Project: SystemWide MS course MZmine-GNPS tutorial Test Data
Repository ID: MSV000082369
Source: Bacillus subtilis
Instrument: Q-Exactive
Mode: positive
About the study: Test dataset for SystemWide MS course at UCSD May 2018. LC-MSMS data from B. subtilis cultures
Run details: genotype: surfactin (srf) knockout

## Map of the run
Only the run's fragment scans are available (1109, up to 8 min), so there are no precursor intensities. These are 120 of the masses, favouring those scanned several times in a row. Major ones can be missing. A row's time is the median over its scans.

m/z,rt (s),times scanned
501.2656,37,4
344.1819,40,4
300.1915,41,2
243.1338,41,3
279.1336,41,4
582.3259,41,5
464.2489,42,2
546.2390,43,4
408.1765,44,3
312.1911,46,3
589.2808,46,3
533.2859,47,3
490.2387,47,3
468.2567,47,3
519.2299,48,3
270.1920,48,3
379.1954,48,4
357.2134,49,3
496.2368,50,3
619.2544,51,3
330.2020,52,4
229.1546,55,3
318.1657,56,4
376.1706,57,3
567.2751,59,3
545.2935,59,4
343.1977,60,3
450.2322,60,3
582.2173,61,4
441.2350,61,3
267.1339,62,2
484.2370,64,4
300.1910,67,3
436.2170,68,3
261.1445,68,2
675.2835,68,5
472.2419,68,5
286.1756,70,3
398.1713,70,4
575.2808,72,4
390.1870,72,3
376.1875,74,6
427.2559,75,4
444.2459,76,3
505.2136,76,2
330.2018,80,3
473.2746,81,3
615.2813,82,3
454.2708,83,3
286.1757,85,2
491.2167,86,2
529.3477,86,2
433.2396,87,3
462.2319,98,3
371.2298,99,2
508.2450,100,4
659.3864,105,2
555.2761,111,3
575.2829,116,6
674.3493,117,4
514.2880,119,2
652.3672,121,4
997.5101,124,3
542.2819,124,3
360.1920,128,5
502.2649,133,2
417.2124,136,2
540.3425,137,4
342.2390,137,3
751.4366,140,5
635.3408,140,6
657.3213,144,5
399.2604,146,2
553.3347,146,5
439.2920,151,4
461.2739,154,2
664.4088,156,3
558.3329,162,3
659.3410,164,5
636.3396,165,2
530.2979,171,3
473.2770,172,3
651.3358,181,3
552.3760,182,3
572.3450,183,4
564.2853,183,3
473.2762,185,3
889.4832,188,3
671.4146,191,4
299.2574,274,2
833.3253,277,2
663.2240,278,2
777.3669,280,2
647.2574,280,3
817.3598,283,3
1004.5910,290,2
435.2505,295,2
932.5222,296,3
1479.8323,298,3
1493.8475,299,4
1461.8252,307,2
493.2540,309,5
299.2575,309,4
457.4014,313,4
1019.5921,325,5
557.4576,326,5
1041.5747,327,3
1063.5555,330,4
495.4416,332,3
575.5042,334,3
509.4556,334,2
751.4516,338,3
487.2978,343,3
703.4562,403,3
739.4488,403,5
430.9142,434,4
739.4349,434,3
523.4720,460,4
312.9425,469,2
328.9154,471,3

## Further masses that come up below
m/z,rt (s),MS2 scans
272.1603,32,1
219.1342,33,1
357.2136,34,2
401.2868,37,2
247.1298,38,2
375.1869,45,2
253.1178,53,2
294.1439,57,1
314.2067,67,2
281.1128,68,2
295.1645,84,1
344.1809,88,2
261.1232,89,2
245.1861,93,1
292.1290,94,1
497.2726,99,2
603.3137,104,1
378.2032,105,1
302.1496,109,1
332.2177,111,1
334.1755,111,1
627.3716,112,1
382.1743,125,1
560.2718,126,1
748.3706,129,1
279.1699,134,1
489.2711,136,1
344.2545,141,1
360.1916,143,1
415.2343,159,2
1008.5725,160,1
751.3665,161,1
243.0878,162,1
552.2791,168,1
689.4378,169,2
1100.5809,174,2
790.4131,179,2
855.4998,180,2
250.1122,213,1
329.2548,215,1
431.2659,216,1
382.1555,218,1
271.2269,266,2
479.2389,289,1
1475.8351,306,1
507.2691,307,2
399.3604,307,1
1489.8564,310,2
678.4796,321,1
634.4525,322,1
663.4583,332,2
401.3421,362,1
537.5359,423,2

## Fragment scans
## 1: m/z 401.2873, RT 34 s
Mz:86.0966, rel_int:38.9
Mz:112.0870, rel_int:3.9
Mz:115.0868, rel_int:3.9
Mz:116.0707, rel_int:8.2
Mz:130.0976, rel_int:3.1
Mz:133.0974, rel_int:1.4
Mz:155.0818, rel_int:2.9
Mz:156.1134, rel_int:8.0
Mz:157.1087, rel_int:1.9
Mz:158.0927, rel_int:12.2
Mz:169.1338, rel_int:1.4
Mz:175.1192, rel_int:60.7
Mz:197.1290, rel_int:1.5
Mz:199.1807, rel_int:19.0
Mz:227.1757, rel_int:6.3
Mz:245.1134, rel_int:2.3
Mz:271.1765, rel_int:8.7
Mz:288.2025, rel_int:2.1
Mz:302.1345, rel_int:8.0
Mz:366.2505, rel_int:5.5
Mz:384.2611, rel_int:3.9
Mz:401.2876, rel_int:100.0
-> isoleucylleucylarginine, CCC(C)C(N)C(=O)NC(CC(C)C)C(=O)NC(CCCN=C(N)N)C(=O)O or a close isomer (C18H36N6O4, [M+H]+).
Fragment ions:
- 401.2876: C18H37N6O4+ (precursor)
- 384.2611: C18H34N5O4+
- 366.2505: C18H32N5O3+
- 271.1765: C12H23N4O3+
- 227.1757: C12H23N2O2+
- 199.1807: C11H23N2O+
- 175.1192: C6H15N4O2+
- 158.0927: C6H12N3O2+
- 156.1134: C7H14N3O+
- 155.0818: C7H11N2O2+
- 130.0976: C5H12N3O+
- 116.0707: C5H10NO2+
- 115.0868: C5H11N2O+
- 112.0870: C5H10N3+
- 86.0966: C5H12N+

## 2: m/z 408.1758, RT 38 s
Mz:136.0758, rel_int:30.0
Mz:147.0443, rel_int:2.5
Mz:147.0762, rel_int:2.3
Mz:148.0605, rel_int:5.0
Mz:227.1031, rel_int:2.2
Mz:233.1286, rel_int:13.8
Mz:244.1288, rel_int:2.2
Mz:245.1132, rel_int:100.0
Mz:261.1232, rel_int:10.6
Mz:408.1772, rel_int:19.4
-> [M+H]+ of C19H25N3O7; probably Tyr-Pro-Glu, NC(Cc1ccc(O)cc1)C(=O)N1CCCC1C(=O)NC(CCC(=O)O)C(=O)O or a near isomer.
Fragment ions:
- 408.1772: C19H26N3O7+ (precursor)
- 261.1232: C14H17N2O3+
- 245.1132: C10H17N2O5+
- 233.1286: C13H17N2O2+
- 148.0605: C5H10NO4+
- 136.0758: C8H10NO+

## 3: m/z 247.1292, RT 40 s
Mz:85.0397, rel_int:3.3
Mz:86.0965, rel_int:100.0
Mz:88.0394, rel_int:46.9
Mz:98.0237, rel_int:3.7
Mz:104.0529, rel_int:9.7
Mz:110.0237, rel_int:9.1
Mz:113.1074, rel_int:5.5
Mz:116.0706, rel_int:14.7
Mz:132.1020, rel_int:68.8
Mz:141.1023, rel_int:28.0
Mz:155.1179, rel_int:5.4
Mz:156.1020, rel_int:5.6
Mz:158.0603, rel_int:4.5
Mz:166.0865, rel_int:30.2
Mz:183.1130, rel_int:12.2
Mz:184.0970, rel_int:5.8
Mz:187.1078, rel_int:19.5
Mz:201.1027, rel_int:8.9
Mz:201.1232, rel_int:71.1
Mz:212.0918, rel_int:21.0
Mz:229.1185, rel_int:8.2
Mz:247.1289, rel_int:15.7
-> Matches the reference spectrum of aspartylleucine. Formula C10H18N2O5, ion [M+H]+, structure OC(=O)CC(N)C(=O)NC(CC(C)C)C(=O)O. Regioisomers cannot be ruled out by MS2.
Fragment ions:
- 247.1289: C10H19N2O5+ (precursor)
- 229.1185: C10H17N2O4+
- 212.0918: C10H14NO4+
- 201.1232: C9H17N2O3+
- 187.1078: C8H15N2O3+
- 184.0970: C9H14NO3+
- 183.1130: C9H15N2O2+
- 166.0865: C9H12NO2+
- 156.1020: C8H14NO2+
- 155.1179: C8H15N2O+
- 141.1023: C7H13N2O+
- 132.1020: C6H14NO2+
- 116.0706: C5H10NO2+
- 113.1074: C6H13N2+
- 110.0237: C5H4NO2+
- 98.0237: C4H4NO2+
- 88.0394: C3H6NO2+
- 86.0965: C5H12N+
- 85.0397: C3H5N2O+

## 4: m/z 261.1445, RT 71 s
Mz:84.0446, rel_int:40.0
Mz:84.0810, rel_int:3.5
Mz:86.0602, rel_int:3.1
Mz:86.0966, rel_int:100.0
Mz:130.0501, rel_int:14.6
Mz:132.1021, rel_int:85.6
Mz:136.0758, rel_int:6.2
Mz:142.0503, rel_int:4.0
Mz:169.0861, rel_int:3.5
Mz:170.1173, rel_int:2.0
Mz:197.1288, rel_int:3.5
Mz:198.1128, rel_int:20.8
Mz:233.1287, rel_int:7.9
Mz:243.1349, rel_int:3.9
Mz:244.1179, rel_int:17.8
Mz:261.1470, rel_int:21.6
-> gamma-Glutamylleucine, C11H20N2O5, [M+H]+, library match (level 2). SMILES CC(C)CC(NC(=O)CCC(N)C(=O)O)C(=O)O No standard was run, so an isomer is possible.
Fragment ions:
- 261.1470: C11H21N2O5+ (precursor)
- 244.1179: C11H18NO5+
- 243.1349: C11H19N2O4+
- 198.1128: C10H16NO3+
- 170.1173: C9H16NO2+
- 169.0861: C9H13O3+
- 142.0503: C6H8NO3+
- 132.1021: C6H14NO2+
- 130.0501: C5H8NO3+
- 86.0966: C5H12N+
- 86.0602: C4H8NO+
- 84.0446: C4H6NO+

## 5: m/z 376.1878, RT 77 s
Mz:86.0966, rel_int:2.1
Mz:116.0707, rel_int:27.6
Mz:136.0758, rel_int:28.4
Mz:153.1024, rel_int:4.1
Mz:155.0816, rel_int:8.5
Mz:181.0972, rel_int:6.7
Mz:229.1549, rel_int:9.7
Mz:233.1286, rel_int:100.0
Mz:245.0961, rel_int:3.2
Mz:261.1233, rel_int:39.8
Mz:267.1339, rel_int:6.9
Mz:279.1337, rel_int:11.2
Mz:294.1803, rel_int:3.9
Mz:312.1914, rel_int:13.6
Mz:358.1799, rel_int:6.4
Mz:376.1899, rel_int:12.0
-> [M+H]+ of C19H25N3O5; probably Pro-Tyr-Pro, O=C(NC(Cc1ccc(O)cc1)C(=O)N1CCCC1C(=O)O)C1CCCN1 or a near isomer.
Fragment ions:
- 376.1899: C19H26N3O5+ (precursor)
- 279.1337: C14H19N2O4+
- 267.1339: C13H19N2O4+
- 261.1233: C14H17N2O3+
- 233.1286: C13H17N2O2+
- 229.1549: C11H21N2O3+
- 181.0972: C9H13N2O2+
- 155.0816: C7H11N2O2+
- 153.1024: C8H13N2O+
- 136.0758: C8H10NO+
- 116.0707: C5H10NO2+

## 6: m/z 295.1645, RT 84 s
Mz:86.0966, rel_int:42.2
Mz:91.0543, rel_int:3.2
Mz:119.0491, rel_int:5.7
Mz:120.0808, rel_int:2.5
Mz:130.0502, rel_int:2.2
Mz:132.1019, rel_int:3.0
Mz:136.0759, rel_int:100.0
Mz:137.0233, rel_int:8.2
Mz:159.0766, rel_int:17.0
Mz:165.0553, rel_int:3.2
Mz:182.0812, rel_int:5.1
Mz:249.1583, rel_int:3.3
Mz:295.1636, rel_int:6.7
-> [M+H]+ of C15H22N2O4; probably Ile-Tyr, CCC(C)C(N)C(=O)NC(Cc1ccc(O)cc1)C(=O)O or a near isomer.
Fragment ions:
- 295.1636: C15H23N2O4+ (precursor)
- 182.0812: C9H12NO3+
- 159.0766: C6H11N2O3+
- 137.0233: C7H5O3+
- 136.0759: C8H10NO+
- 119.0491: C8H7O+
- 86.0966: C5H12N+

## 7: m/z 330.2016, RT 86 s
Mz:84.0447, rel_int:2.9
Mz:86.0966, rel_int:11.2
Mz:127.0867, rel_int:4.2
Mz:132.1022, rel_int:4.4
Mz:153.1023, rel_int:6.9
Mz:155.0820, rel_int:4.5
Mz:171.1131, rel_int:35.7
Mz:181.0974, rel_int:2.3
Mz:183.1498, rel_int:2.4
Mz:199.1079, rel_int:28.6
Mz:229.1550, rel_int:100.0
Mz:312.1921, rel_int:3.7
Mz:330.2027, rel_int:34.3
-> Tentatively Thr-Pro-Ile, CCC(C)C(NC(=O)C1CCCN1C(=O)C(N)C(C)O)C(=O)O or a related isomer (C15H27N3O5, [M+H]+).
Fragment ions:
- 330.2027: C15H28N3O5+ (precursor)
- 229.1550: C11H21N2O3+
- 199.1079: C9H15N2O3+
- 171.1131: C8H15N2O2+
- 155.0820: C7H11N2O2+
- 153.1023: C8H13N2O+
- 132.1022: C6H14NO2+
- 127.0867: C6H11N2O+
- 86.0966: C5H12N+
Ranked candidates for C15H27N3O5 [M+H]+:
- Thr-Pro-Ile, CCC(C)C(NC(=O)C1CCCN1C(=O)C(N)C(C)O)C(=O)O (42%)
- Thr-Pro-Leu, CC(C)CC(NC(=O)C1CCCN1C(=O)C(N)C(C)O)C(=O)O (17%)
- not listed (41%)

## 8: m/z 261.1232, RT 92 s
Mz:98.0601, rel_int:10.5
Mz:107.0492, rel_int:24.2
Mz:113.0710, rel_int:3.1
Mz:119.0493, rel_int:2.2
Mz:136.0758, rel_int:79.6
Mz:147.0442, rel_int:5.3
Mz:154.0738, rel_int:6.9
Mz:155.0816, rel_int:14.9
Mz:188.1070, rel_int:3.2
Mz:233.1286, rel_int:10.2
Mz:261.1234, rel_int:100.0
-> cyclo(tyrosyl-prolyl), C14H16N2O3, [M+H]+, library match (level 2). SMILES O=C1C(Cc2ccc(O)cc2)N=C(O)C2CCCN12.
Fragment ions:
- 261.1234: C14H17N2O3+ (precursor)
- 233.1286: C13H17N2O2+
- 188.1070: C12H14NO+
- 155.0816: C7H11N2O2+ (*C1N=C(O)C2CCCN2C1=O)
- 147.0442: C9H7O2+
- 136.0758: C8H10NO+ tyrosine immonium
- 119.0493: C8H7O+
- 113.0710: C5H9N2O+
- 107.0492: C7H7O+ hydroxybenzyl
- 98.0601: C5H8NO+

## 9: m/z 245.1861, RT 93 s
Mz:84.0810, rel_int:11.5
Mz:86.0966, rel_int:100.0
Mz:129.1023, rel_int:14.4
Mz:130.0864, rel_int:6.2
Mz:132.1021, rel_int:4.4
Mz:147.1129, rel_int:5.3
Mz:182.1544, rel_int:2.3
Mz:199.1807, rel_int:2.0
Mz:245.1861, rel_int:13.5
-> Tentatively Leucylleucine, CC(C)CC(N)C(=O)NC(CC(C)C)C(=O)O or a related isomer (C12H24N2O3, [M+H]+).
Fragment ions:
- 245.1861: C12H25N2O3+ (precursor)
- 147.1129: C6H15N2O2+
- 132.1021: C6H14NO2+
- 130.0864: C6H12NO2+
- 129.1023: C6H13N2O+
- 86.0966: C5H12N+
- 84.0810: C5H10N+
Ranked candidates for C12H24N2O3 [M+H]+:
- Leucylleucine, CC(C)CC(N)C(=O)NC(CC(C)C)C(=O)O (12%)
- Isoleucylisoleucine, CCC(C)C(N)C(=O)NC(C(=O)O)C(C)CC (6%)
- H-Leu-Ile-OH, CCC(C)C(NC(=O)C(N)CC(C)C)C(=O)O (6%)
- H-Ile-Leu-OH, CCC(C)C(N)C(=O)NC(CC(C)C)C(=O)O (3%)
- not listed (73%)

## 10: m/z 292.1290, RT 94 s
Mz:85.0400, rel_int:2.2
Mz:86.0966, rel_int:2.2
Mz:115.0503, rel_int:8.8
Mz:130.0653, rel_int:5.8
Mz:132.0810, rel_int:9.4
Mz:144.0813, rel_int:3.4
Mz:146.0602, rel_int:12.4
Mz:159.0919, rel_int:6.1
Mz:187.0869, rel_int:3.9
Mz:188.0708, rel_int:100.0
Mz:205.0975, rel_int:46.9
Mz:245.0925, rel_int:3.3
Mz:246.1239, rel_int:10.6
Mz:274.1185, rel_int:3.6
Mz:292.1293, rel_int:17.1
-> [M+H]+ of C14H17N3O4; probably NC(CO)C(=O)NC(Cc1c[nH]c2ccccc12)C(=O)O or a near isomer.
Fragment ions:
- 292.1293: C14H18N3O4+ (precursor)
- 246.1239: C13H16N3O2+
- 205.0975: C11H13N2O2+
- 188.0708: C11H10NO2+
- 159.0919: C10H11N2+
- 146.0602: C9H8NO+
- 132.0810: C9H10N+
- 130.0653: C9H8N+
- 115.0503: C4H7N2O2+

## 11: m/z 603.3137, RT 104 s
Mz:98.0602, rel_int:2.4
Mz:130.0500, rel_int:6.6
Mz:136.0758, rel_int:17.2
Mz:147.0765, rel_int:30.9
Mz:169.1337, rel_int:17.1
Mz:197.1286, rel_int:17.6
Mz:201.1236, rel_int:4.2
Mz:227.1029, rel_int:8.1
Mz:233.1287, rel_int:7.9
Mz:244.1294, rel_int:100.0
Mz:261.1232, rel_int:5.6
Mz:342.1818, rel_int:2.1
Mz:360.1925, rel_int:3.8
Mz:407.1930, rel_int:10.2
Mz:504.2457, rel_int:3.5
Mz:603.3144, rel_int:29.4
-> [M+H]+ of C29H42N6O8; probably CC(C)C(N)C(=O)N1CCCC1C(=O)NC(Cc1ccc(O)cc1)C(=O)N1CCCC1C(=O)NC(CCC(N)=O)C(=O)O or a near isomer. Class: Polypeptides.
Fragment ions:
- 603.3144: C29H43N6O8+ (precursor)
- 407.1930: C19H27N4O6+
- 261.1232: C14H17N2O3+
- 244.1294: C10H18N3O4+
- 233.1287: C13H17N2O2+
- 201.1236: C9H17N2O3+
- 197.1286: C10H17N2O2+
- 169.1337: C9H17N2O+
- 147.0765: C5H11N2O3+
- 136.0758: C8H10NO+
- 130.0500: C5H8NO3+

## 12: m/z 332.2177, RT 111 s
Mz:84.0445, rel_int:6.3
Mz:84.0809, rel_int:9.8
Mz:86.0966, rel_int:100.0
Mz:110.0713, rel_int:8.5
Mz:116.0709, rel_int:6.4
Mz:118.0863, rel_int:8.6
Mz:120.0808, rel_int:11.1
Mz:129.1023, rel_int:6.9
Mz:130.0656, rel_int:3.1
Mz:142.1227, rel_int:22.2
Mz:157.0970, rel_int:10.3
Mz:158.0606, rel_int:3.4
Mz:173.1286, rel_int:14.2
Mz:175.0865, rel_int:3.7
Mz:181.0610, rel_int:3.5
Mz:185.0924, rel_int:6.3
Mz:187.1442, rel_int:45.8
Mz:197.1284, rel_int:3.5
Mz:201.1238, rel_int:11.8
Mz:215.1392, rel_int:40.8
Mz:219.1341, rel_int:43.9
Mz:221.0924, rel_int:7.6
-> Tentatively Ile-Thr-Val, CCC(C)C(N)C(=O)NC(C(=O)NC(C(=O)O)C(C)C)C(C)O or a related isomer (C15H29N3O5, [M+H]+). Class: Polypeptides.
Fragment ions:
- 219.1341: C9H19N2O4+
- 215.1392: C10H19N2O3+
- 201.1238: C9H17N2O3+
- 187.1442: C9H19N2O2+
- 185.0924: C8H13N2O3+
- 173.1286: C8H17N2O2+
- 157.0970: C7H13N2O2+
- 142.1227: C8H16NO+
- 129.1023: C6H13N2O+
- 120.0808: C8H10N+
- 118.0863: C5H12NO2+
- 116.0709: C5H10NO2+
- 110.0713: C5H8N3+
- 86.0966: C5H12N+
- 84.0809: C5H10N+
- 84.0445: C4H6NO+
Ranked candidates for C15H29N3O5 [M+H]+:
- Ile-Thr-Val, CCC(C)C(N)C(=O)NC(C(=O)NC(C(=O)O)C(C)C)C(C)O (41%)
- Leu-Thr-Val, CC(C)CC(N)C(=O)NC(C(=O)NC(C(=O)O)C(C)C)C(C)O (7%)
- not listed (52%)

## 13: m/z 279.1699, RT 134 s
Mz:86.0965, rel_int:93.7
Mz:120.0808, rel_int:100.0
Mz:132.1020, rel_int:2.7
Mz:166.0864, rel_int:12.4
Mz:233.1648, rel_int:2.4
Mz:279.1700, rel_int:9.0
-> Tentatively H-Leu-Phe-OH, CC(C)CC(N)C(=O)NC(Cc1ccccc1)C(=O)O or a related isomer (C15H22N2O3, [M+H]+).
Fragment ions:
- 279.1700: C15H23N2O3+ (precursor)
- 166.0864: C9H12NO2+
- 120.0808: C8H10N+
- 86.0965: C5H12N+

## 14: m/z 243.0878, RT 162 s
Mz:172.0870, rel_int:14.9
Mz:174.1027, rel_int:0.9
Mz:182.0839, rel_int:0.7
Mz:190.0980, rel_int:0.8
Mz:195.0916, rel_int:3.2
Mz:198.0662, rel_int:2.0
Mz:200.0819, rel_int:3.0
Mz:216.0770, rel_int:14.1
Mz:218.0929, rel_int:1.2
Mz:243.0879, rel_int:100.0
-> Neutral formula C12H10N4O2 ([M+H]+); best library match lumichrome, SMILES Cc1cc2nc3nc(O)nc(O)c3nc2cc1C.
Fragment ions:
- 243.0879: C12H11N4O2+ (precursor)
- 216.0770: C11H10N3O2+
- 200.0819: C11H10N3O+
- 198.0662: C11H8N3O+
- 172.0870: C10H10N3+

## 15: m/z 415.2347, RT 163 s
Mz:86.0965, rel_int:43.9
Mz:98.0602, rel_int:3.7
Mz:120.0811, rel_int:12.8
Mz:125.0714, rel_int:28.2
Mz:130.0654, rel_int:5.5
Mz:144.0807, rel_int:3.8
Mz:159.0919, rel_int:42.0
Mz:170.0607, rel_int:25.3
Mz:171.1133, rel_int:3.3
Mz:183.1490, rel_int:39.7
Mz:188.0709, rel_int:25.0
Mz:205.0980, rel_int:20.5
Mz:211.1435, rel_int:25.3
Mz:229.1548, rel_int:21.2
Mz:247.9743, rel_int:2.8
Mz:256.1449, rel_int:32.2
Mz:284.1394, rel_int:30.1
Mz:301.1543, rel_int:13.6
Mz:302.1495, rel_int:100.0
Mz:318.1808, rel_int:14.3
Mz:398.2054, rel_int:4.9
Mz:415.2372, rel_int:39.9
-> Tentatively CC(C)CC(N)C(=O)N1CCCC1C(=O)NC(Cc1c[nH]c2ccccc12)C(=O)O or a related isomer (C22H30N4O4, [M+H]+).
Fragment ions:
- 415.2372: C22H31N4O4+ (precursor)
- 318.1808: C17H24N3O3+
- 302.1495: C16H20N3O3+
- 301.1543: C17H21N2O3+
- 284.1394: C16H18N3O2+
- 256.1449: C15H18N3O+
- 229.1548: C11H21N2O3+
- 211.1435: C11H19N2O2+
- 205.0980: C11H13N2O2+
- 188.0709: C11H10NO2+
- 183.1490: C10H19N2O+
- 170.0607: C11H8NO+
- 159.0919: C10H11N2+
- 130.0654: C9H8N+
- 125.0714: C6H9N2O+
- 120.0811: C8H10N+
- 86.0965: C5H12N+
Ranked candidates for C22H30N4O4 [M+H]+:
- CC(C)CC(N)C(=O)N1CCCC1C(=O)NC(Cc1c[nH]c2ccccc12)C(=O)O (16%)
- not listed (84%)

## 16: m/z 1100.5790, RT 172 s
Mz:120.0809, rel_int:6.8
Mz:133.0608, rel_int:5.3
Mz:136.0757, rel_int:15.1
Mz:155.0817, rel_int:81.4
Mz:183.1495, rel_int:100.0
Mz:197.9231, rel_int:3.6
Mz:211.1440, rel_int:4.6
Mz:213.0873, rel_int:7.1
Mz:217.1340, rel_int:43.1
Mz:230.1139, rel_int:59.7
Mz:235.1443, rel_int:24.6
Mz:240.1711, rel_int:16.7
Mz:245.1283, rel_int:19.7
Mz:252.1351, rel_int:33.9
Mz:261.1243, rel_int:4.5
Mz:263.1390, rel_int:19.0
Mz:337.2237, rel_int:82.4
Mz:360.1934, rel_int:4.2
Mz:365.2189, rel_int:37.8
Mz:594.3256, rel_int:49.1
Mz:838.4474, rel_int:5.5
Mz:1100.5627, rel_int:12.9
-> Tentatively CCC(C)C(NC(=O)C1CCCN1C(=O)CNC(=O)C1CCCN1C(=O)C(Cc1ccccc1)NC(=O)C1CCCN1C(=O)C(Cc1ccc(O)cc1)NC(=O)C(N)C(C)C)C(=O)N1CCCC1C(=O)NC(CC(N)=O)C(=O)O or a related isomer (C55H77N11O13, [M+H]+).
Fragment ions:
- 263.1390: C14H19N2O3+
- 261.1243: C14H17N2O3+
- 252.1351: C12H18N3O3+
- 245.1283: C14H17N2O2+
- 240.1711: C12H22N3O2+
- 235.1443: C13H19N2O2+
- 217.1340: C13H17N2O+
- 211.1440: C11H19N2O2+
- 183.1495: C10H19N2O+
- 155.0817: C7H11N2O2+
- 136.0757: C8H10NO+
- 133.0608: C4H9N2O3+
- 120.0809: C8H10N+
Ranked candidates for C55H77N11O13 [M+H]+:
- CCC(C)C(NC(=O)C1CCCN1C(=O)CNC(=O)C1CCCN1C(=O)C(Cc1ccccc1)NC(=O)C1CCCN1C(=O)C(Cc1ccc(O)cc1)NC(=O)C(N)C(C)C)C(=O)N1CCCC1C(=O)NC(CC(N)=O)C(=O)O (20%)
- not listed (80%)

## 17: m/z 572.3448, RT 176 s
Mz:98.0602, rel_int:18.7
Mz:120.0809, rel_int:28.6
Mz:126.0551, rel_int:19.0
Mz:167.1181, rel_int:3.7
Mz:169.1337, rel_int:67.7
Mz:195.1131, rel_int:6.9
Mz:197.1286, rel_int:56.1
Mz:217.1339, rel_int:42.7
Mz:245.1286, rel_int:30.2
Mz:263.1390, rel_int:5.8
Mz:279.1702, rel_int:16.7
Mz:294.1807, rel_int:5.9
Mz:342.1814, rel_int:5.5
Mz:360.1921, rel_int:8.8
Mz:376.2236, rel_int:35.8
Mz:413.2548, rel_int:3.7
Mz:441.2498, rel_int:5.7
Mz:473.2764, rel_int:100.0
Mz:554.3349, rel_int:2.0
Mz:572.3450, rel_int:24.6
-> Tentatively CC(C)CC(NC(=O)C(Cc1ccccc1)NC(=O)C1CCCN1C(=O)C1CCCN1C(=O)C(N)C(C)C)C(=O)O or a related isomer (C30H45N5O6, [M+H]+). Class: Polypeptides.
Fragment ions:
- 572.3450: C30H46N5O6+ (precursor)
- 473.2764: C25H37N4O5+
- 441.2498: C24H33N4O4+
- 376.2236: C20H30N3O4+
- 360.1921: C19H26N3O4+
- 342.1814: C19H24N3O3+
- 294.1807: C15H24N3O3+
- 279.1702: C15H23N2O3+
- 263.1390: C14H19N2O3+
- 245.1286: C14H17N2O2+
- 217.1339: C13H17N2O+
- 197.1286: C10H17N2O2+
- 195.1131: C10H15N2O2+
- 169.1337: C9H17N2O+
- 126.0551: C6H8NO2+
- 120.0809: C8H10N+
- 98.0602: C5H8NO+

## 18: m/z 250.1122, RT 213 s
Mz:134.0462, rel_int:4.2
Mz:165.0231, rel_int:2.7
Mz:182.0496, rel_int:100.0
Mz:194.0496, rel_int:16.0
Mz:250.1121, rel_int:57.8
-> [M+H]+ of C11H15N5S; best candidate, uncertain: N-(3-methylbut-2-enyl)-2-methylsulfanyl-7H-purin-6-amine, CSc1nc(NCC=C(C)C)c2[nH]cnc2n1.
Fragment ions:
- 250.1121: C11H16N5S+ (precursor)
- 194.0496: C7H8N5S+
- 182.0496: C6H8N5S+
- 134.0462: C5H4N5+
Ranked candidates for C11H15N5S [M+H]+:
- N-(3-methylbut-2-enyl)-2-methylsulfanyl-7H-purin-6-amine, CSc1nc(NCC=C(C)C)c2[nH]cnc2n1 (61%)
- not listed (39%)

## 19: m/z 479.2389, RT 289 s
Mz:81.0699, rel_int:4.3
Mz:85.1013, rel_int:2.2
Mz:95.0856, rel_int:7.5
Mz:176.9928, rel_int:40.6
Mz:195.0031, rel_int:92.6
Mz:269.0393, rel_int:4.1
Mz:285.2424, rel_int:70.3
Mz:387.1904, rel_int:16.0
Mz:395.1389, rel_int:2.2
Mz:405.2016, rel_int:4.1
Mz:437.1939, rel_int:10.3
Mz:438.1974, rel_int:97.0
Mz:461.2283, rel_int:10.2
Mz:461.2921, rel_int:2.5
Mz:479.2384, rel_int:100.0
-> Probably LPG 14:0, C20H41O9P, as [M+Na]+.
Fragment ions:
- 479.2384: C20H41NaO9P+ (precursor)
- 461.2283: C20H39NaO8P+
- 437.1939: C17H35NaO9P+
- 405.2016: C17H35NaO7P+
- 387.1904: C17H33NaO6P+
- 285.2424: C17H33O3+
- 269.0393: C6H15NaO8P+
- 195.0031: C3H9NaO6P+
- 176.9928: C3H7NaO5P+
- 95.0856: C7H11+
- 81.0699: C6H9+

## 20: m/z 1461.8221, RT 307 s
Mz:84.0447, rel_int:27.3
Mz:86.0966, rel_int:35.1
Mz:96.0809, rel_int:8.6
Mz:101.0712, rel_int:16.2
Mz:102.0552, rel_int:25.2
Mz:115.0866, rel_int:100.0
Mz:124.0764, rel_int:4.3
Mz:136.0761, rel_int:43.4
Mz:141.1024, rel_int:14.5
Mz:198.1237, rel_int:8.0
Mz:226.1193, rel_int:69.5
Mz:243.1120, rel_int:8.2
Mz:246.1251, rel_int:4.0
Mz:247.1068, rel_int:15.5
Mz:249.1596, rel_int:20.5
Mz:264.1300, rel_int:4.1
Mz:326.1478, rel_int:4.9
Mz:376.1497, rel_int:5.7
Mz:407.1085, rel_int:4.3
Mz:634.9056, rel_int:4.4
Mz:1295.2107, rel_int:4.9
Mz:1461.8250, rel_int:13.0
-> Tentatively CCC(C)C1NC(=O)C(Cc2ccc(O)cc2)NC(=O)C(CCC(N)=O)NC(=O)C2CCCN2C(=O)C(C(C)C)NC(=O)C(CCC(=O)O)NC(=O)C(C(C)O)NC(=O)C(NC(=O)C(CCCN)NC(=O)C(CCC(=O)O)NC(=O)CCCCCCCCCCCC(C)C)Cc2ccc(cc2)OC1=O or a related isomer (C73H112N12O19, [M+H]+).
Fragment ions:
- 1461.8250: C73H113N12O19+ (precursor)
- 264.1300: C8H18N5O5+
- 249.1596: C14H21N2O2+
- 243.1120: C14H15N2O2+
- 226.1193: C10H16N3O3+
- 198.1237: C9H16N3O2+
- 141.1024: C7H13N2O+
- 136.0761: C8H10NO+
- 124.0764: C7H10NO+
- 115.0866: C5H11N2O+
- 102.0552: C4H8NO2+
- 101.0712: C4H9N2O+
- 96.0809: C6H10N+
- 86.0966: C5H12N+
- 84.0447: C4H6NO+

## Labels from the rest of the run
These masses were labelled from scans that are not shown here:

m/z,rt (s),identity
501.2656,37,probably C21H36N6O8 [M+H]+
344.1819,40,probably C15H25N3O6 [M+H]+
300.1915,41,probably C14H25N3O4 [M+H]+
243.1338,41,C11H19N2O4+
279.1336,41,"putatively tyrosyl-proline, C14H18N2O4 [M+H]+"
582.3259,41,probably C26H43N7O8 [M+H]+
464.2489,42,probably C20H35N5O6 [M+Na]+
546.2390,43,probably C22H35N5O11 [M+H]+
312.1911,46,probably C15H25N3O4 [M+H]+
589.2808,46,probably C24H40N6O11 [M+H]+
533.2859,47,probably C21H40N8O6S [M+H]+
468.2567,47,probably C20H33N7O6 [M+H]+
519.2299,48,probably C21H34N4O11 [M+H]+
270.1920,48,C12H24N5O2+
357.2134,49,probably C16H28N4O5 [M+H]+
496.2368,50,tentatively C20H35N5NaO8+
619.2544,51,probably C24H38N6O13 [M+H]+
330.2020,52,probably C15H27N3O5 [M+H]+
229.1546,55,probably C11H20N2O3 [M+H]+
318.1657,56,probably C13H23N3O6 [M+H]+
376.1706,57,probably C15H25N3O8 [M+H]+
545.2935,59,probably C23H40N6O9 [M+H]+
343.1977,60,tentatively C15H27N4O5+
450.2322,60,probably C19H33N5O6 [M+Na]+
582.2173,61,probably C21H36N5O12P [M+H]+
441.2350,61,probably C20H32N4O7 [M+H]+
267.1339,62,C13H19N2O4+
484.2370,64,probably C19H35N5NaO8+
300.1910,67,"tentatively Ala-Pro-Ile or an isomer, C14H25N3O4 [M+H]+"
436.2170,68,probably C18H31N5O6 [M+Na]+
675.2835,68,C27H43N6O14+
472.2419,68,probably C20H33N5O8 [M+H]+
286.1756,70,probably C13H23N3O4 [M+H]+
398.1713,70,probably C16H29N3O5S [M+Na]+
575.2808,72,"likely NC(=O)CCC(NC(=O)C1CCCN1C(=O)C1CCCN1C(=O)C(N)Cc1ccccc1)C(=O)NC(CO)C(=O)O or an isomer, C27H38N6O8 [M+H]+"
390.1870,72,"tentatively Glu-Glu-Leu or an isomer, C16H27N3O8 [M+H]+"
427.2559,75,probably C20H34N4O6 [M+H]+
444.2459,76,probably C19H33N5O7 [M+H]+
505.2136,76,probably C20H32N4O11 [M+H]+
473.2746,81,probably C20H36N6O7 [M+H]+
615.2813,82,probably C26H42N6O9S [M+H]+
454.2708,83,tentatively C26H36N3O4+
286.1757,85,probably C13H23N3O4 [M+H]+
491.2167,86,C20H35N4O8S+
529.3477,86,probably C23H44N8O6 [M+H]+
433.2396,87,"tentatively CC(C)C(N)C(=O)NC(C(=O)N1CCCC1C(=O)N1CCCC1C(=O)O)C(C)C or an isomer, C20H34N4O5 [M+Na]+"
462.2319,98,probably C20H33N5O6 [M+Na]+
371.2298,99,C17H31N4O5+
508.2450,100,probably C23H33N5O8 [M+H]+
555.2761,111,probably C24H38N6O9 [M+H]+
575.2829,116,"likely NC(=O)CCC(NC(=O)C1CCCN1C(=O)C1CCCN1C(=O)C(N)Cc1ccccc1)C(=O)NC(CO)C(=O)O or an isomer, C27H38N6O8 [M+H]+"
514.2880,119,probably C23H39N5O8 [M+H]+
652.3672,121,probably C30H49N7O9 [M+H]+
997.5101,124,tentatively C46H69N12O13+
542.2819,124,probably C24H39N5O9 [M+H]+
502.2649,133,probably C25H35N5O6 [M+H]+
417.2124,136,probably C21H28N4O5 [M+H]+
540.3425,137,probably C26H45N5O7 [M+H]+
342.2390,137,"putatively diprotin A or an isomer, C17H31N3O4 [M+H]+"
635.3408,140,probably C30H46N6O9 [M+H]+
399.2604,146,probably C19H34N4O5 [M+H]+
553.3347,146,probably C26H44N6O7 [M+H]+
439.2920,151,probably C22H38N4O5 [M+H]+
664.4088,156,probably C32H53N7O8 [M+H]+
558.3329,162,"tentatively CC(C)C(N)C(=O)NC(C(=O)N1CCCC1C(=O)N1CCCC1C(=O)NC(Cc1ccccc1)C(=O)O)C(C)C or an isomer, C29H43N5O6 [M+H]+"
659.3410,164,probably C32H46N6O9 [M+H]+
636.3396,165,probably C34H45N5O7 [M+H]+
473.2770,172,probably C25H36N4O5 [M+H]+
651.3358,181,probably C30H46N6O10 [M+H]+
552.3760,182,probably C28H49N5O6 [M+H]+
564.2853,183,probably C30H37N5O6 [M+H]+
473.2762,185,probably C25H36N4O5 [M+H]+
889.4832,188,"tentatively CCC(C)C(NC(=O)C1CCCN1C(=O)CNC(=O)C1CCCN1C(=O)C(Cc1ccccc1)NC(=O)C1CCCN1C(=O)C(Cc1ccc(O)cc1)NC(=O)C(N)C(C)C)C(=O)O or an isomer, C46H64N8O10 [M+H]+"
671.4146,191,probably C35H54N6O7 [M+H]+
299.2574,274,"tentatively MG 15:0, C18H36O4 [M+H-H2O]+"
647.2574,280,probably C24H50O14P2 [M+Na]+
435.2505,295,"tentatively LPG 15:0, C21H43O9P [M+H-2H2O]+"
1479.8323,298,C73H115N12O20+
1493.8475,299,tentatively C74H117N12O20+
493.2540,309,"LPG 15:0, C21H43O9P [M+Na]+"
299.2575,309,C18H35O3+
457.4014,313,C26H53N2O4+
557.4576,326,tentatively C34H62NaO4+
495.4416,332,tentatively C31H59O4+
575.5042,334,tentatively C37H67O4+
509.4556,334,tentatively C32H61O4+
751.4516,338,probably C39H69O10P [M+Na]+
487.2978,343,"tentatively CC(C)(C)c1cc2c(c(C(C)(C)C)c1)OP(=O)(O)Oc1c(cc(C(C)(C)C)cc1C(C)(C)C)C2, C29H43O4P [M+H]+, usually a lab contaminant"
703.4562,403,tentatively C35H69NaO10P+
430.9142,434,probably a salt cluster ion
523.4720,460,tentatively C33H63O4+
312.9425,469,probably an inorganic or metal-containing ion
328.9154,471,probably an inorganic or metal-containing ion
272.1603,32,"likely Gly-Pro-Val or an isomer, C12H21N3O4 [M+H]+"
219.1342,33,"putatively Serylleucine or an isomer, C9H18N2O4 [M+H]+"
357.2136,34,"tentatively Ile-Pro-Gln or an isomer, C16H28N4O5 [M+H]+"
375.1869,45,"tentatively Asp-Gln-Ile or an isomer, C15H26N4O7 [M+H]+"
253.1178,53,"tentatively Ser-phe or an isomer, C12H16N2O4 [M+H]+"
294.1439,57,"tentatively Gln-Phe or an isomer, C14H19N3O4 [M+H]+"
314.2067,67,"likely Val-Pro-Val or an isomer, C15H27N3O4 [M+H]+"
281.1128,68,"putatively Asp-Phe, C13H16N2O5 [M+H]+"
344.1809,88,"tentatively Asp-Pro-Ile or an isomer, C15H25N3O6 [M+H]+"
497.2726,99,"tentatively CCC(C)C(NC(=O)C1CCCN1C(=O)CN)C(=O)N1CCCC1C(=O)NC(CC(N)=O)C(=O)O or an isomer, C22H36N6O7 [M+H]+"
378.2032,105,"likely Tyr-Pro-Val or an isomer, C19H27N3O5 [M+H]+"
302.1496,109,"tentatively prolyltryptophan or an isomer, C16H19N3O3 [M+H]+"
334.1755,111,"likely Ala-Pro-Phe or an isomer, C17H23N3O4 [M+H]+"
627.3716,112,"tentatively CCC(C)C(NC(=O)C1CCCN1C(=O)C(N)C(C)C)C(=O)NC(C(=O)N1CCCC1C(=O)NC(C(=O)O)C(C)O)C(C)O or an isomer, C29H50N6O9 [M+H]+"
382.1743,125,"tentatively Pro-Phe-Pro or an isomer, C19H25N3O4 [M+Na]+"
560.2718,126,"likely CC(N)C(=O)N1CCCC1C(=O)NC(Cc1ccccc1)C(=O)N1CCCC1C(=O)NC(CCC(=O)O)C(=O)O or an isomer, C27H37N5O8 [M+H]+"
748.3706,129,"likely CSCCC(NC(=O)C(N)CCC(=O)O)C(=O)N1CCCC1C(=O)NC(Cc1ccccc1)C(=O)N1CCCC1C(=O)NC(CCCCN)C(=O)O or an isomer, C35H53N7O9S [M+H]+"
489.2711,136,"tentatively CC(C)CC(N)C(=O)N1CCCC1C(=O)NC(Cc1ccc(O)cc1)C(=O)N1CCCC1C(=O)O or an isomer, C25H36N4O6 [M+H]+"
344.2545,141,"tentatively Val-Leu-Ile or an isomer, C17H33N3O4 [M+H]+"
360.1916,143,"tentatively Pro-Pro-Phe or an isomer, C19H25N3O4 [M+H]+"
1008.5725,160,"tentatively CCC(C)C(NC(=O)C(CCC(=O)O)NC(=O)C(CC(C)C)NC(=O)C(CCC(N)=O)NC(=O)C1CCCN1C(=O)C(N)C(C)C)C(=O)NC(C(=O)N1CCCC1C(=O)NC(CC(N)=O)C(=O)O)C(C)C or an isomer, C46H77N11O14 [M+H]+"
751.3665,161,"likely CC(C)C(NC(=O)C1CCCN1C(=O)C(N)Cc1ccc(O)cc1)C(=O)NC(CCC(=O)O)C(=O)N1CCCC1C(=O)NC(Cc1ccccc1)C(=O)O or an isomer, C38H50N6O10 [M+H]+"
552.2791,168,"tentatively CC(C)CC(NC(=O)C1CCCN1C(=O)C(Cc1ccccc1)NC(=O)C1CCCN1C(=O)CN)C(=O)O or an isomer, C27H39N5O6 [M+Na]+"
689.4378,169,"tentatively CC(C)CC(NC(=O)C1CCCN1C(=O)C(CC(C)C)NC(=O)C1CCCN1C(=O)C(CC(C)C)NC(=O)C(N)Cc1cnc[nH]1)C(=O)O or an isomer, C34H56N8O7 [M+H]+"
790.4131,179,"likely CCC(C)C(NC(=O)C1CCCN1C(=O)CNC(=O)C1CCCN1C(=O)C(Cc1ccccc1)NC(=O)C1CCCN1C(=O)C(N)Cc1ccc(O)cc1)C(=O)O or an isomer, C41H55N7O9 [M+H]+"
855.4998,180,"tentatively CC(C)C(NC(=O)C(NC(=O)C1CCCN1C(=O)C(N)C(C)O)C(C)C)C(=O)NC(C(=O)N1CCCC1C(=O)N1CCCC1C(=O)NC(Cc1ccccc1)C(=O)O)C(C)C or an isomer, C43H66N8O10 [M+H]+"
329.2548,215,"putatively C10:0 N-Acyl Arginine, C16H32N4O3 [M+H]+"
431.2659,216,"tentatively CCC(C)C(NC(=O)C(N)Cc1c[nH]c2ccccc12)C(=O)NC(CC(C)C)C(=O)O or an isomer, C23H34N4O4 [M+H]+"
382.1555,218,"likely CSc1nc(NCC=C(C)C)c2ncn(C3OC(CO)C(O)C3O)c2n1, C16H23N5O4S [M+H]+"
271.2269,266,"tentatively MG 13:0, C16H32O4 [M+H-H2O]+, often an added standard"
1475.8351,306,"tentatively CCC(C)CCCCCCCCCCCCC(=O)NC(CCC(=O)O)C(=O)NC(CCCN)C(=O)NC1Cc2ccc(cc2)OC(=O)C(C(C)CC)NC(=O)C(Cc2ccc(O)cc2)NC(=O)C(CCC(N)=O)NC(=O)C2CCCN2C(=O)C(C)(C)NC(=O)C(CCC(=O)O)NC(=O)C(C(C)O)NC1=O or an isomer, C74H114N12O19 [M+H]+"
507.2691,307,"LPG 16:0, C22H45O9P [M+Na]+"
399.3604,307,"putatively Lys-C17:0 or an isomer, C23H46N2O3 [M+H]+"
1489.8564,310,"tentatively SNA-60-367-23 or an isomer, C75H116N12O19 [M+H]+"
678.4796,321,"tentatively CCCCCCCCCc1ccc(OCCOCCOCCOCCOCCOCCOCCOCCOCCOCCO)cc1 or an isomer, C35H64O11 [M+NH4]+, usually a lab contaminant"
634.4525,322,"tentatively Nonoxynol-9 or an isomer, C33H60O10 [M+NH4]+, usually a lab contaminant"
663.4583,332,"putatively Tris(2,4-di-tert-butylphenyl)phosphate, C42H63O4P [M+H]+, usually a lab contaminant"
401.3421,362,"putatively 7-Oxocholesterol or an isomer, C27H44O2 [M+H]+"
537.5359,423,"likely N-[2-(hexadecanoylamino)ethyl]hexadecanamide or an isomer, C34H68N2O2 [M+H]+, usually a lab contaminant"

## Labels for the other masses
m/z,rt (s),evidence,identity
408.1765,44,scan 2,"likely Tyr-Pro-Glu or an isomer, C19H25N3O7 [M+H]+"
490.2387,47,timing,probably [M+Na]+ of the molecule that gives 468.2567 (C20H33N7O6)
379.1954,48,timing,probably [M+Na]+ of the molecule that gives 357.2134 (C16H28N4O5)
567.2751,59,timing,probably [M+Na]+ of the molecule that gives 545.2935 (C23H40N6O9)
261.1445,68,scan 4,"putatively gamma-Glutamylleucine or an isomer, C11H20N2O5 [M+H]+"
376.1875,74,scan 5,"likely Pro-Tyr-Pro or an isomer, C19H25N3O5 [M+H]+"
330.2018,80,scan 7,"tentatively Thr-Pro-Ile or an isomer, C15H27N3O5 [M+H]+"
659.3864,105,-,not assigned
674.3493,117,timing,probably [M+Na]+ of the molecule that gives 652.3672 (C30H49N7O9)
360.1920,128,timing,probably [M+H]+ of the molecule that gives 382.1743 (tentatively Pro-Phe-Pro or an isomer)
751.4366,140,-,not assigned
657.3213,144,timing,probably [M+Na]+ of the molecule that gives 635.3408 (C30H46N6O9)
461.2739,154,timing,probably [M+Na]+ of the molecule that gives 439.2920 (C22H38N4O5)
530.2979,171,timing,probably [M+H]+ of the molecule that gives 552.2791 (C27H39N5O6)
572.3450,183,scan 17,"tentatively CC(C)CC(NC(=O)C(Cc1ccccc1)NC(=O)C1CCCN1C(=O)C1CCCN1C(=O)C(N)C(C)C)C(=O)O or an isomer, C30H45N5O6 [M+H]+"
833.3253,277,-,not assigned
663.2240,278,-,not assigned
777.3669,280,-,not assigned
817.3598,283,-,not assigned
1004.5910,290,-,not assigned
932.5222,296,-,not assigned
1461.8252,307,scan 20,"tentatively CCC(C)C1NC(=O)C(Cc2ccc(O)cc2)NC(=O)C(CCC(N)=O)NC(=O)C2CCCN2C(=O)C(C(C)C)NC(=O)C(CCC(=O)O)NC(=O)C(C(C)O)NC(=O)C(NC(=O)C(CCCN)NC(=O)C(CCC(=O)O)NC(=O)CCCCCCCCCCCC(C)C)Cc2ccc(cc2)OC1=O or an isomer, C73H112N12O19 [M+H]+"
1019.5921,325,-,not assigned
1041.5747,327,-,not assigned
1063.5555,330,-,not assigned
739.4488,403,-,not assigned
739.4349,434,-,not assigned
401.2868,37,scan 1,"isoleucylleucylarginine or an isomer, C18H36N6O4 [M+H]+"
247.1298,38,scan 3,"putatively aspartylleucine or an isomer, C10H18N2O5 [M+H]+"
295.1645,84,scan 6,"likely Ile-Tyr or an isomer, C15H22N2O4 [M+H]+"
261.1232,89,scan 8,"putatively cyclo(tyrosyl-prolyl), C14H16N2O3 [M+H]+"
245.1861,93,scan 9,"tentatively Leucylleucine or an isomer, C12H24N2O3 [M+H]+"
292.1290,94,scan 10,"likely NC(CO)C(=O)NC(Cc1c[nH]c2ccccc12)C(=O)O or an isomer, C14H17N3O4 [M+H]+"
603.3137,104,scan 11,"likely CC(C)C(N)C(=O)N1CCCC1C(=O)NC(Cc1ccc(O)cc1)C(=O)N1CCCC1C(=O)NC(CCC(N)=O)C(=O)O or an isomer, C29H42N6O8 [M+H]+"
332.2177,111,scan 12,"tentatively Ile-Thr-Val or an isomer, C15H29N3O5 [M+H]+"
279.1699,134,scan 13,"tentatively H-Leu-Phe-OH or an isomer, C15H22N2O3 [M+H]+"
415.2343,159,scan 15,"tentatively CC(C)CC(N)C(=O)N1CCCC1C(=O)NC(Cc1c[nH]c2ccccc12)C(=O)O or an isomer, C22H30N4O4 [M+H]+"
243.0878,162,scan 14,"putatively lumichrome, C12H10N4O2 [M+H]+"
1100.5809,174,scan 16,"tentatively CCC(C)C(NC(=O)C1CCCN1C(=O)CNC(=O)C1CCCN1C(=O)C(Cc1ccccc1)NC(=O)C1CCCN1C(=O)C(Cc1ccc(O)cc1)NC(=O)C(N)C(C)C)C(=O)N1CCCC1C(=O)NC(CC(N)=O)C(=O)O or an isomer, C55H77N11O13 [M+H]+"
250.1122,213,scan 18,"tentatively N-(3-methylbut-2-enyl)-2-methylsulfanyl-7H-purin-6-amine, C11H15N5S [M+H]+"
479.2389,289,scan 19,"likely LPG 14:0, C20H41O9P [M+Na]+"

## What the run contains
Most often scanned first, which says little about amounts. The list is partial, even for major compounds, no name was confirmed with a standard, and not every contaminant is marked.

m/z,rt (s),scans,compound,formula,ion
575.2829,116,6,likely NC(=O)CCC(NC(=O)C1CCCN1C(=O)C1CCCN1C(=O)C(N)Cc1ccccc1)C(=O)NC(CO)C(=O)O or an isomer,C27H38N6O8,[M+H]+
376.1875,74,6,likely Pro-Tyr-Pro or an isomer,C19H25N3O5,[M+H]+
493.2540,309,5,LPG 15:0,C21H43O9P,[M+Na]+
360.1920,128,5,tentatively Pro-Phe-Pro or an isomer,C19H25N3O4,probably [M+H]+
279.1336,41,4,putatively tyrosyl-proline,C14H18N2O4,[M+H]+
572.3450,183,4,tentatively CC(C)CC(NC(=O)C(Cc1ccccc1)NC(=O)C1CCCN1C(=O)C1CCCN1C(=O)C(N)C(C)C)C(=O)O or an isomer,C30H45N5O6,[M+H]+
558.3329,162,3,tentatively CC(C)C(N)C(=O)NC(C(=O)N1CCCC1C(=O)N1CCCC1C(=O)NC(Cc1ccccc1)C(=O)O)C(C)C or an isomer,C29H43N5O6,[M+H]+
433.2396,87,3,tentatively CC(C)C(N)C(=O)NC(C(=O)N1CCCC1C(=O)N1CCCC1C(=O)O)C(C)C or an isomer,C20H34N4O5,[M+Na]+
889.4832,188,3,tentatively CCC(C)C(NC(=O)C1CCCN1C(=O)CNC(=O)C1CCCN1C(=O)C(Cc1ccccc1)NC(=O)C1CCCN1C(=O)C(Cc1ccc(O)cc1)NC(=O)C(N)C(C)C)C(=O)O or an isomer,C46H64N8O10,[M+H]+
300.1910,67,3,tentatively Ala-Pro-Ile or an isomer,C14H25N3O4,[M+H]+
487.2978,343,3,"tentatively CC(C)(C)c1cc2c(c(C(C)(C)C)c1)OP(=O)(O)Oc1c(cc(C(C)(C)C)cc1C(C)(C)C)C2, usually a lab contaminant",C29H43O4P,[M+H]+
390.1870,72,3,tentatively Glu-Glu-Leu or an isomer,C16H27N3O8,[M+H]+
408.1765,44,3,likely Tyr-Pro-Glu or an isomer,C19H25N3O7,[M+H]+
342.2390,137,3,putatively diprotin A or an isomer,C17H31N3O4,[M+H]+
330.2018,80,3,tentatively Thr-Pro-Ile or an isomer,C15H27N3O5,[M+H]+
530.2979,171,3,tentatively CC(C)CC(NC(=O)C1CCCN1C(=O)C(Cc1ccccc1)NC(=O)C1CCCN1C(=O)CN)C(=O)O or an isomer,C27H39N5O6,probably [M+H]+
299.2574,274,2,tentatively MG 15:0,C18H36O4,[M+H-H2O]+
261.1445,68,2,putatively gamma-Glutamylleucine or an isomer,C11H20N2O5,[M+H]+
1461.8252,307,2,tentatively CCC(C)C1NC(=O)C(Cc2ccc(O)cc2)NC(=O)C(CCC(N)=O)NC(=O)C2CCCN2C(=O)C(C(C)C)NC(=O)C(CCC(=O)O)NC(=O)C(C(C)O)NC(=O)C(NC(=O)C(CCCN)NC(=O)C(CCC(=O)O)NC(=O)CCCCCCCCCCCC(C)C)Cc2ccc(cc2)OC1=O or an isomer,C73H112N12O19,[M+H]+
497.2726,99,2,tentatively CCC(C)C(NC(=O)C1CCCN1C(=O)CN)C(=O)N1CCCC1C(=O)NC(CC(N)=O)C(=O)O or an isomer,C22H36N6O7,[M+H]+
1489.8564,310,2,tentatively SNA-60-367-23 or an isomer,C75H116N12O19,[M+H]+
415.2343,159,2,tentatively CC(C)CC(N)C(=O)N1CCCC1C(=O)NC(Cc1c[nH]c2ccccc12)C(=O)O or an isomer,C22H30N4O4,[M+H]+
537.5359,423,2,"likely N-[2-(hexadecanoylamino)ethyl]hexadecanamide or an isomer, usually a lab contaminant",C34H68N2O2,[M+H]+
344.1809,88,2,tentatively Asp-Pro-Ile or an isomer,C15H25N3O6,[M+H]+
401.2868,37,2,isoleucylleucylarginine or an isomer,C18H36N6O4,[M+H]+
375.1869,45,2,tentatively Asp-Gln-Ile or an isomer,C15H26N4O7,[M+H]+
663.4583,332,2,"putatively Tris(2,4-di-tert-butylphenyl)phosphate, usually a lab contaminant",C42H63O4P,[M+H]+
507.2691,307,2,LPG 16:0,C22H45O9P,[M+Na]+
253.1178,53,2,tentatively Ser-phe or an isomer,C12H16N2O4,[M+H]+
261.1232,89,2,putatively cyclo(tyrosyl-prolyl),C14H16N2O3,[M+H]+
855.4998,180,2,tentatively CC(C)C(NC(=O)C(NC(=O)C1CCCN1C(=O)C(N)C(C)O)C(C)C)C(=O)NC(C(=O)N1CCCC1C(=O)N1CCCC1C(=O)NC(Cc1ccccc1)C(=O)O)C(C)C or an isomer,C43H66N8O10,[M+H]+
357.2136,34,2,tentatively Ile-Pro-Gln or an isomer,C16H28N4O5,[M+H]+
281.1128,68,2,putatively Asp-Phe,C13H16N2O5,[M+H]+
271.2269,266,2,"tentatively MG 13:0, often an added standard",C16H32O4,[M+H-H2O]+
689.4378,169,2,tentatively CC(C)CC(NC(=O)C1CCCN1C(=O)C(CC(C)C)NC(=O)C1CCCN1C(=O)C(CC(C)C)NC(=O)C(N)Cc1cnc[nH]1)C(=O)O or an isomer,C34H56N8O7,[M+H]+
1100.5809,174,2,tentatively CCC(C)C(NC(=O)C1CCCN1C(=O)CNC(=O)C1CCCN1C(=O)C(Cc1ccccc1)NC(=O)C1CCCN1C(=O)C(Cc1ccc(O)cc1)NC(=O)C(N)C(C)C)C(=O)N1CCCC1C(=O)NC(CC(N)=O)C(=O)O or an isomer,C55H77N11O13,[M+H]+
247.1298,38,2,putatively aspartylleucine or an isomer,C10H18N2O5,[M+H]+
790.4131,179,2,likely CCC(C)C(NC(=O)C1CCCN1C(=O)CNC(=O)C1CCCN1C(=O)C(Cc1ccccc1)NC(=O)C1CCCN1C(=O)C(N)Cc1ccc(O)cc1)C(=O)O or an isomer,C41H55N7O9,[M+H]+
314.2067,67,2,likely Val-Pro-Val or an isomer,C15H27N3O4,[M+H]+
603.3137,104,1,likely CC(C)C(N)C(=O)N1CCCC1C(=O)NC(Cc1ccc(O)cc1)C(=O)N1CCCC1C(=O)NC(CCC(N)=O)C(=O)O or an isomer,C29H42N6O8,[M+H]+
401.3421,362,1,putatively 7-Oxocholesterol or an isomer,C27H44O2,[M+H]+
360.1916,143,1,tentatively Pro-Pro-Phe or an isomer,C19H25N3O4,[M+H]+
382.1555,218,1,likely CSc1nc(NCC=C(C)C)c2ncn(C3OC(CO)C(O)C3O)c2n1,C16H23N5O4S,[M+H]+
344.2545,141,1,tentatively Val-Leu-Ile or an isomer,C17H33N3O4,[M+H]+
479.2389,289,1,likely LPG 14:0,C20H41O9P,[M+Na]+
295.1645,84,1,likely Ile-Tyr or an isomer,C15H22N2O4,[M+H]+
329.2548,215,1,putatively C10:0 N-Acyl Arginine,C16H32N4O3,[M+H]+
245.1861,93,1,tentatively Leucylleucine or an isomer,C12H24N2O3,[M+H]+
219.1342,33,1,putatively Serylleucine or an isomer,C9H18N2O4,[M+H]+
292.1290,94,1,likely NC(CO)C(=O)NC(Cc1c[nH]c2ccccc12)C(=O)O or an isomer,C14H17N3O4,[M+H]+
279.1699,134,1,tentatively H-Leu-Phe-OH or an isomer,C15H22N2O3,[M+H]+
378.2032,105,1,likely Tyr-Pro-Val or an isomer,C19H27N3O5,[M+H]+
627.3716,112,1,tentatively CCC(C)C(NC(=O)C1CCCN1C(=O)C(N)C(C)C)C(=O)NC(C(=O)N1CCCC1C(=O)NC(C(=O)O)C(C)O)C(C)O or an isomer,C29H50N6O9,[M+H]+
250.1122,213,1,tentatively N-(3-methylbut-2-enyl)-2-methylsulfanyl-7H-purin-6-amine,C11H15N5S,[M+H]+
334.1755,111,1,likely Ala-Pro-Phe or an isomer,C17H23N3O4,[M+H]+
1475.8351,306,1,tentatively CCC(C)CCCCCCCCCCCCC(=O)NC(CCC(=O)O)C(=O)NC(CCCN)C(=O)NC1Cc2ccc(cc2)OC(=O)C(C(C)CC)NC(=O)C(Cc2ccc(O)cc2)NC(=O)C(CCC(N)=O)NC(=O)C2CCCN2C(=O)C(C)(C)NC(=O)C(CCC(=O)O)NC(=O)C(C(C)O)NC1=O or an isomer,C74H114N12O19,[M+H]+
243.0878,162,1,putatively lumichrome,C12H10N4O2,[M+H]+
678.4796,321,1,"tentatively CCCCCCCCCc1ccc(OCCOCCOCCOCCOCCOCCOCCOCCOCCOCCO)cc1 or an isomer, usually a lab contaminant",C35H64O11,[M+NH4]+
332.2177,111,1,tentatively Ile-Thr-Val or an isomer,C15H29N3O5,[M+H]+
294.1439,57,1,tentatively Gln-Phe or an isomer,C14H19N3O4,[M+H]+
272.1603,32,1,likely Gly-Pro-Val or an isomer,C12H21N3O4,[M+H]+
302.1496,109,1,tentatively prolyltryptophan or an isomer,C16H19N3O3,[M+H]+
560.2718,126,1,likely CC(N)C(=O)N1CCCC1C(=O)NC(Cc1ccccc1)C(=O)N1CCCC1C(=O)NC(CCC(=O)O)C(=O)O or an isomer,C27H37N5O8,[M+H]+
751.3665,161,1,likely CC(C)C(NC(=O)C1CCCN1C(=O)C(N)Cc1ccc(O)cc1)C(=O)NC(CCC(=O)O)C(=O)N1CCCC1C(=O)NC(Cc1ccccc1)C(=O)O or an isomer,C38H50N6O10,[M+H]+
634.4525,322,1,"tentatively Nonoxynol-9 or an isomer, usually a lab contaminant",C33H60O10,[M+NH4]+
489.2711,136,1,tentatively CC(C)CC(N)C(=O)N1CCCC1C(=O)NC(Cc1ccc(O)cc1)C(=O)N1CCCC1C(=O)O or an isomer,C25H36N4O6,[M+H]+
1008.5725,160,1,tentatively CCC(C)C(NC(=O)C(CCC(=O)O)NC(=O)C(CC(C)C)NC(=O)C(CCC(N)=O)NC(=O)C1CCCN1C(=O)C(N)C(C)C)C(=O)NC(C(=O)N1CCCC1C(=O)NC(CC(N)=O)C(=O)O)C(C)C or an isomer,C46H77N11O14,[M+H]+
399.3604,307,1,putatively Lys-C17:0 or an isomer,C23H46N2O3,[M+H]+
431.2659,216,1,tentatively CCC(C)C(NC(=O)C(N)Cc1c[nH]c2ccccc12)C(=O)NC(CC(C)C)C(=O)O or an isomer,C23H34N4O4,[M+H]+
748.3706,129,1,likely CSCCC(NC(=O)C(N)CCC(=O)O)C(=O)N1CCCC1C(=O)NC(Cc1ccccc1)C(=O)N1CCCC1C(=O)NC(CCCCN)C(=O)O or an isomer,C35H53N7O9S,[M+H]+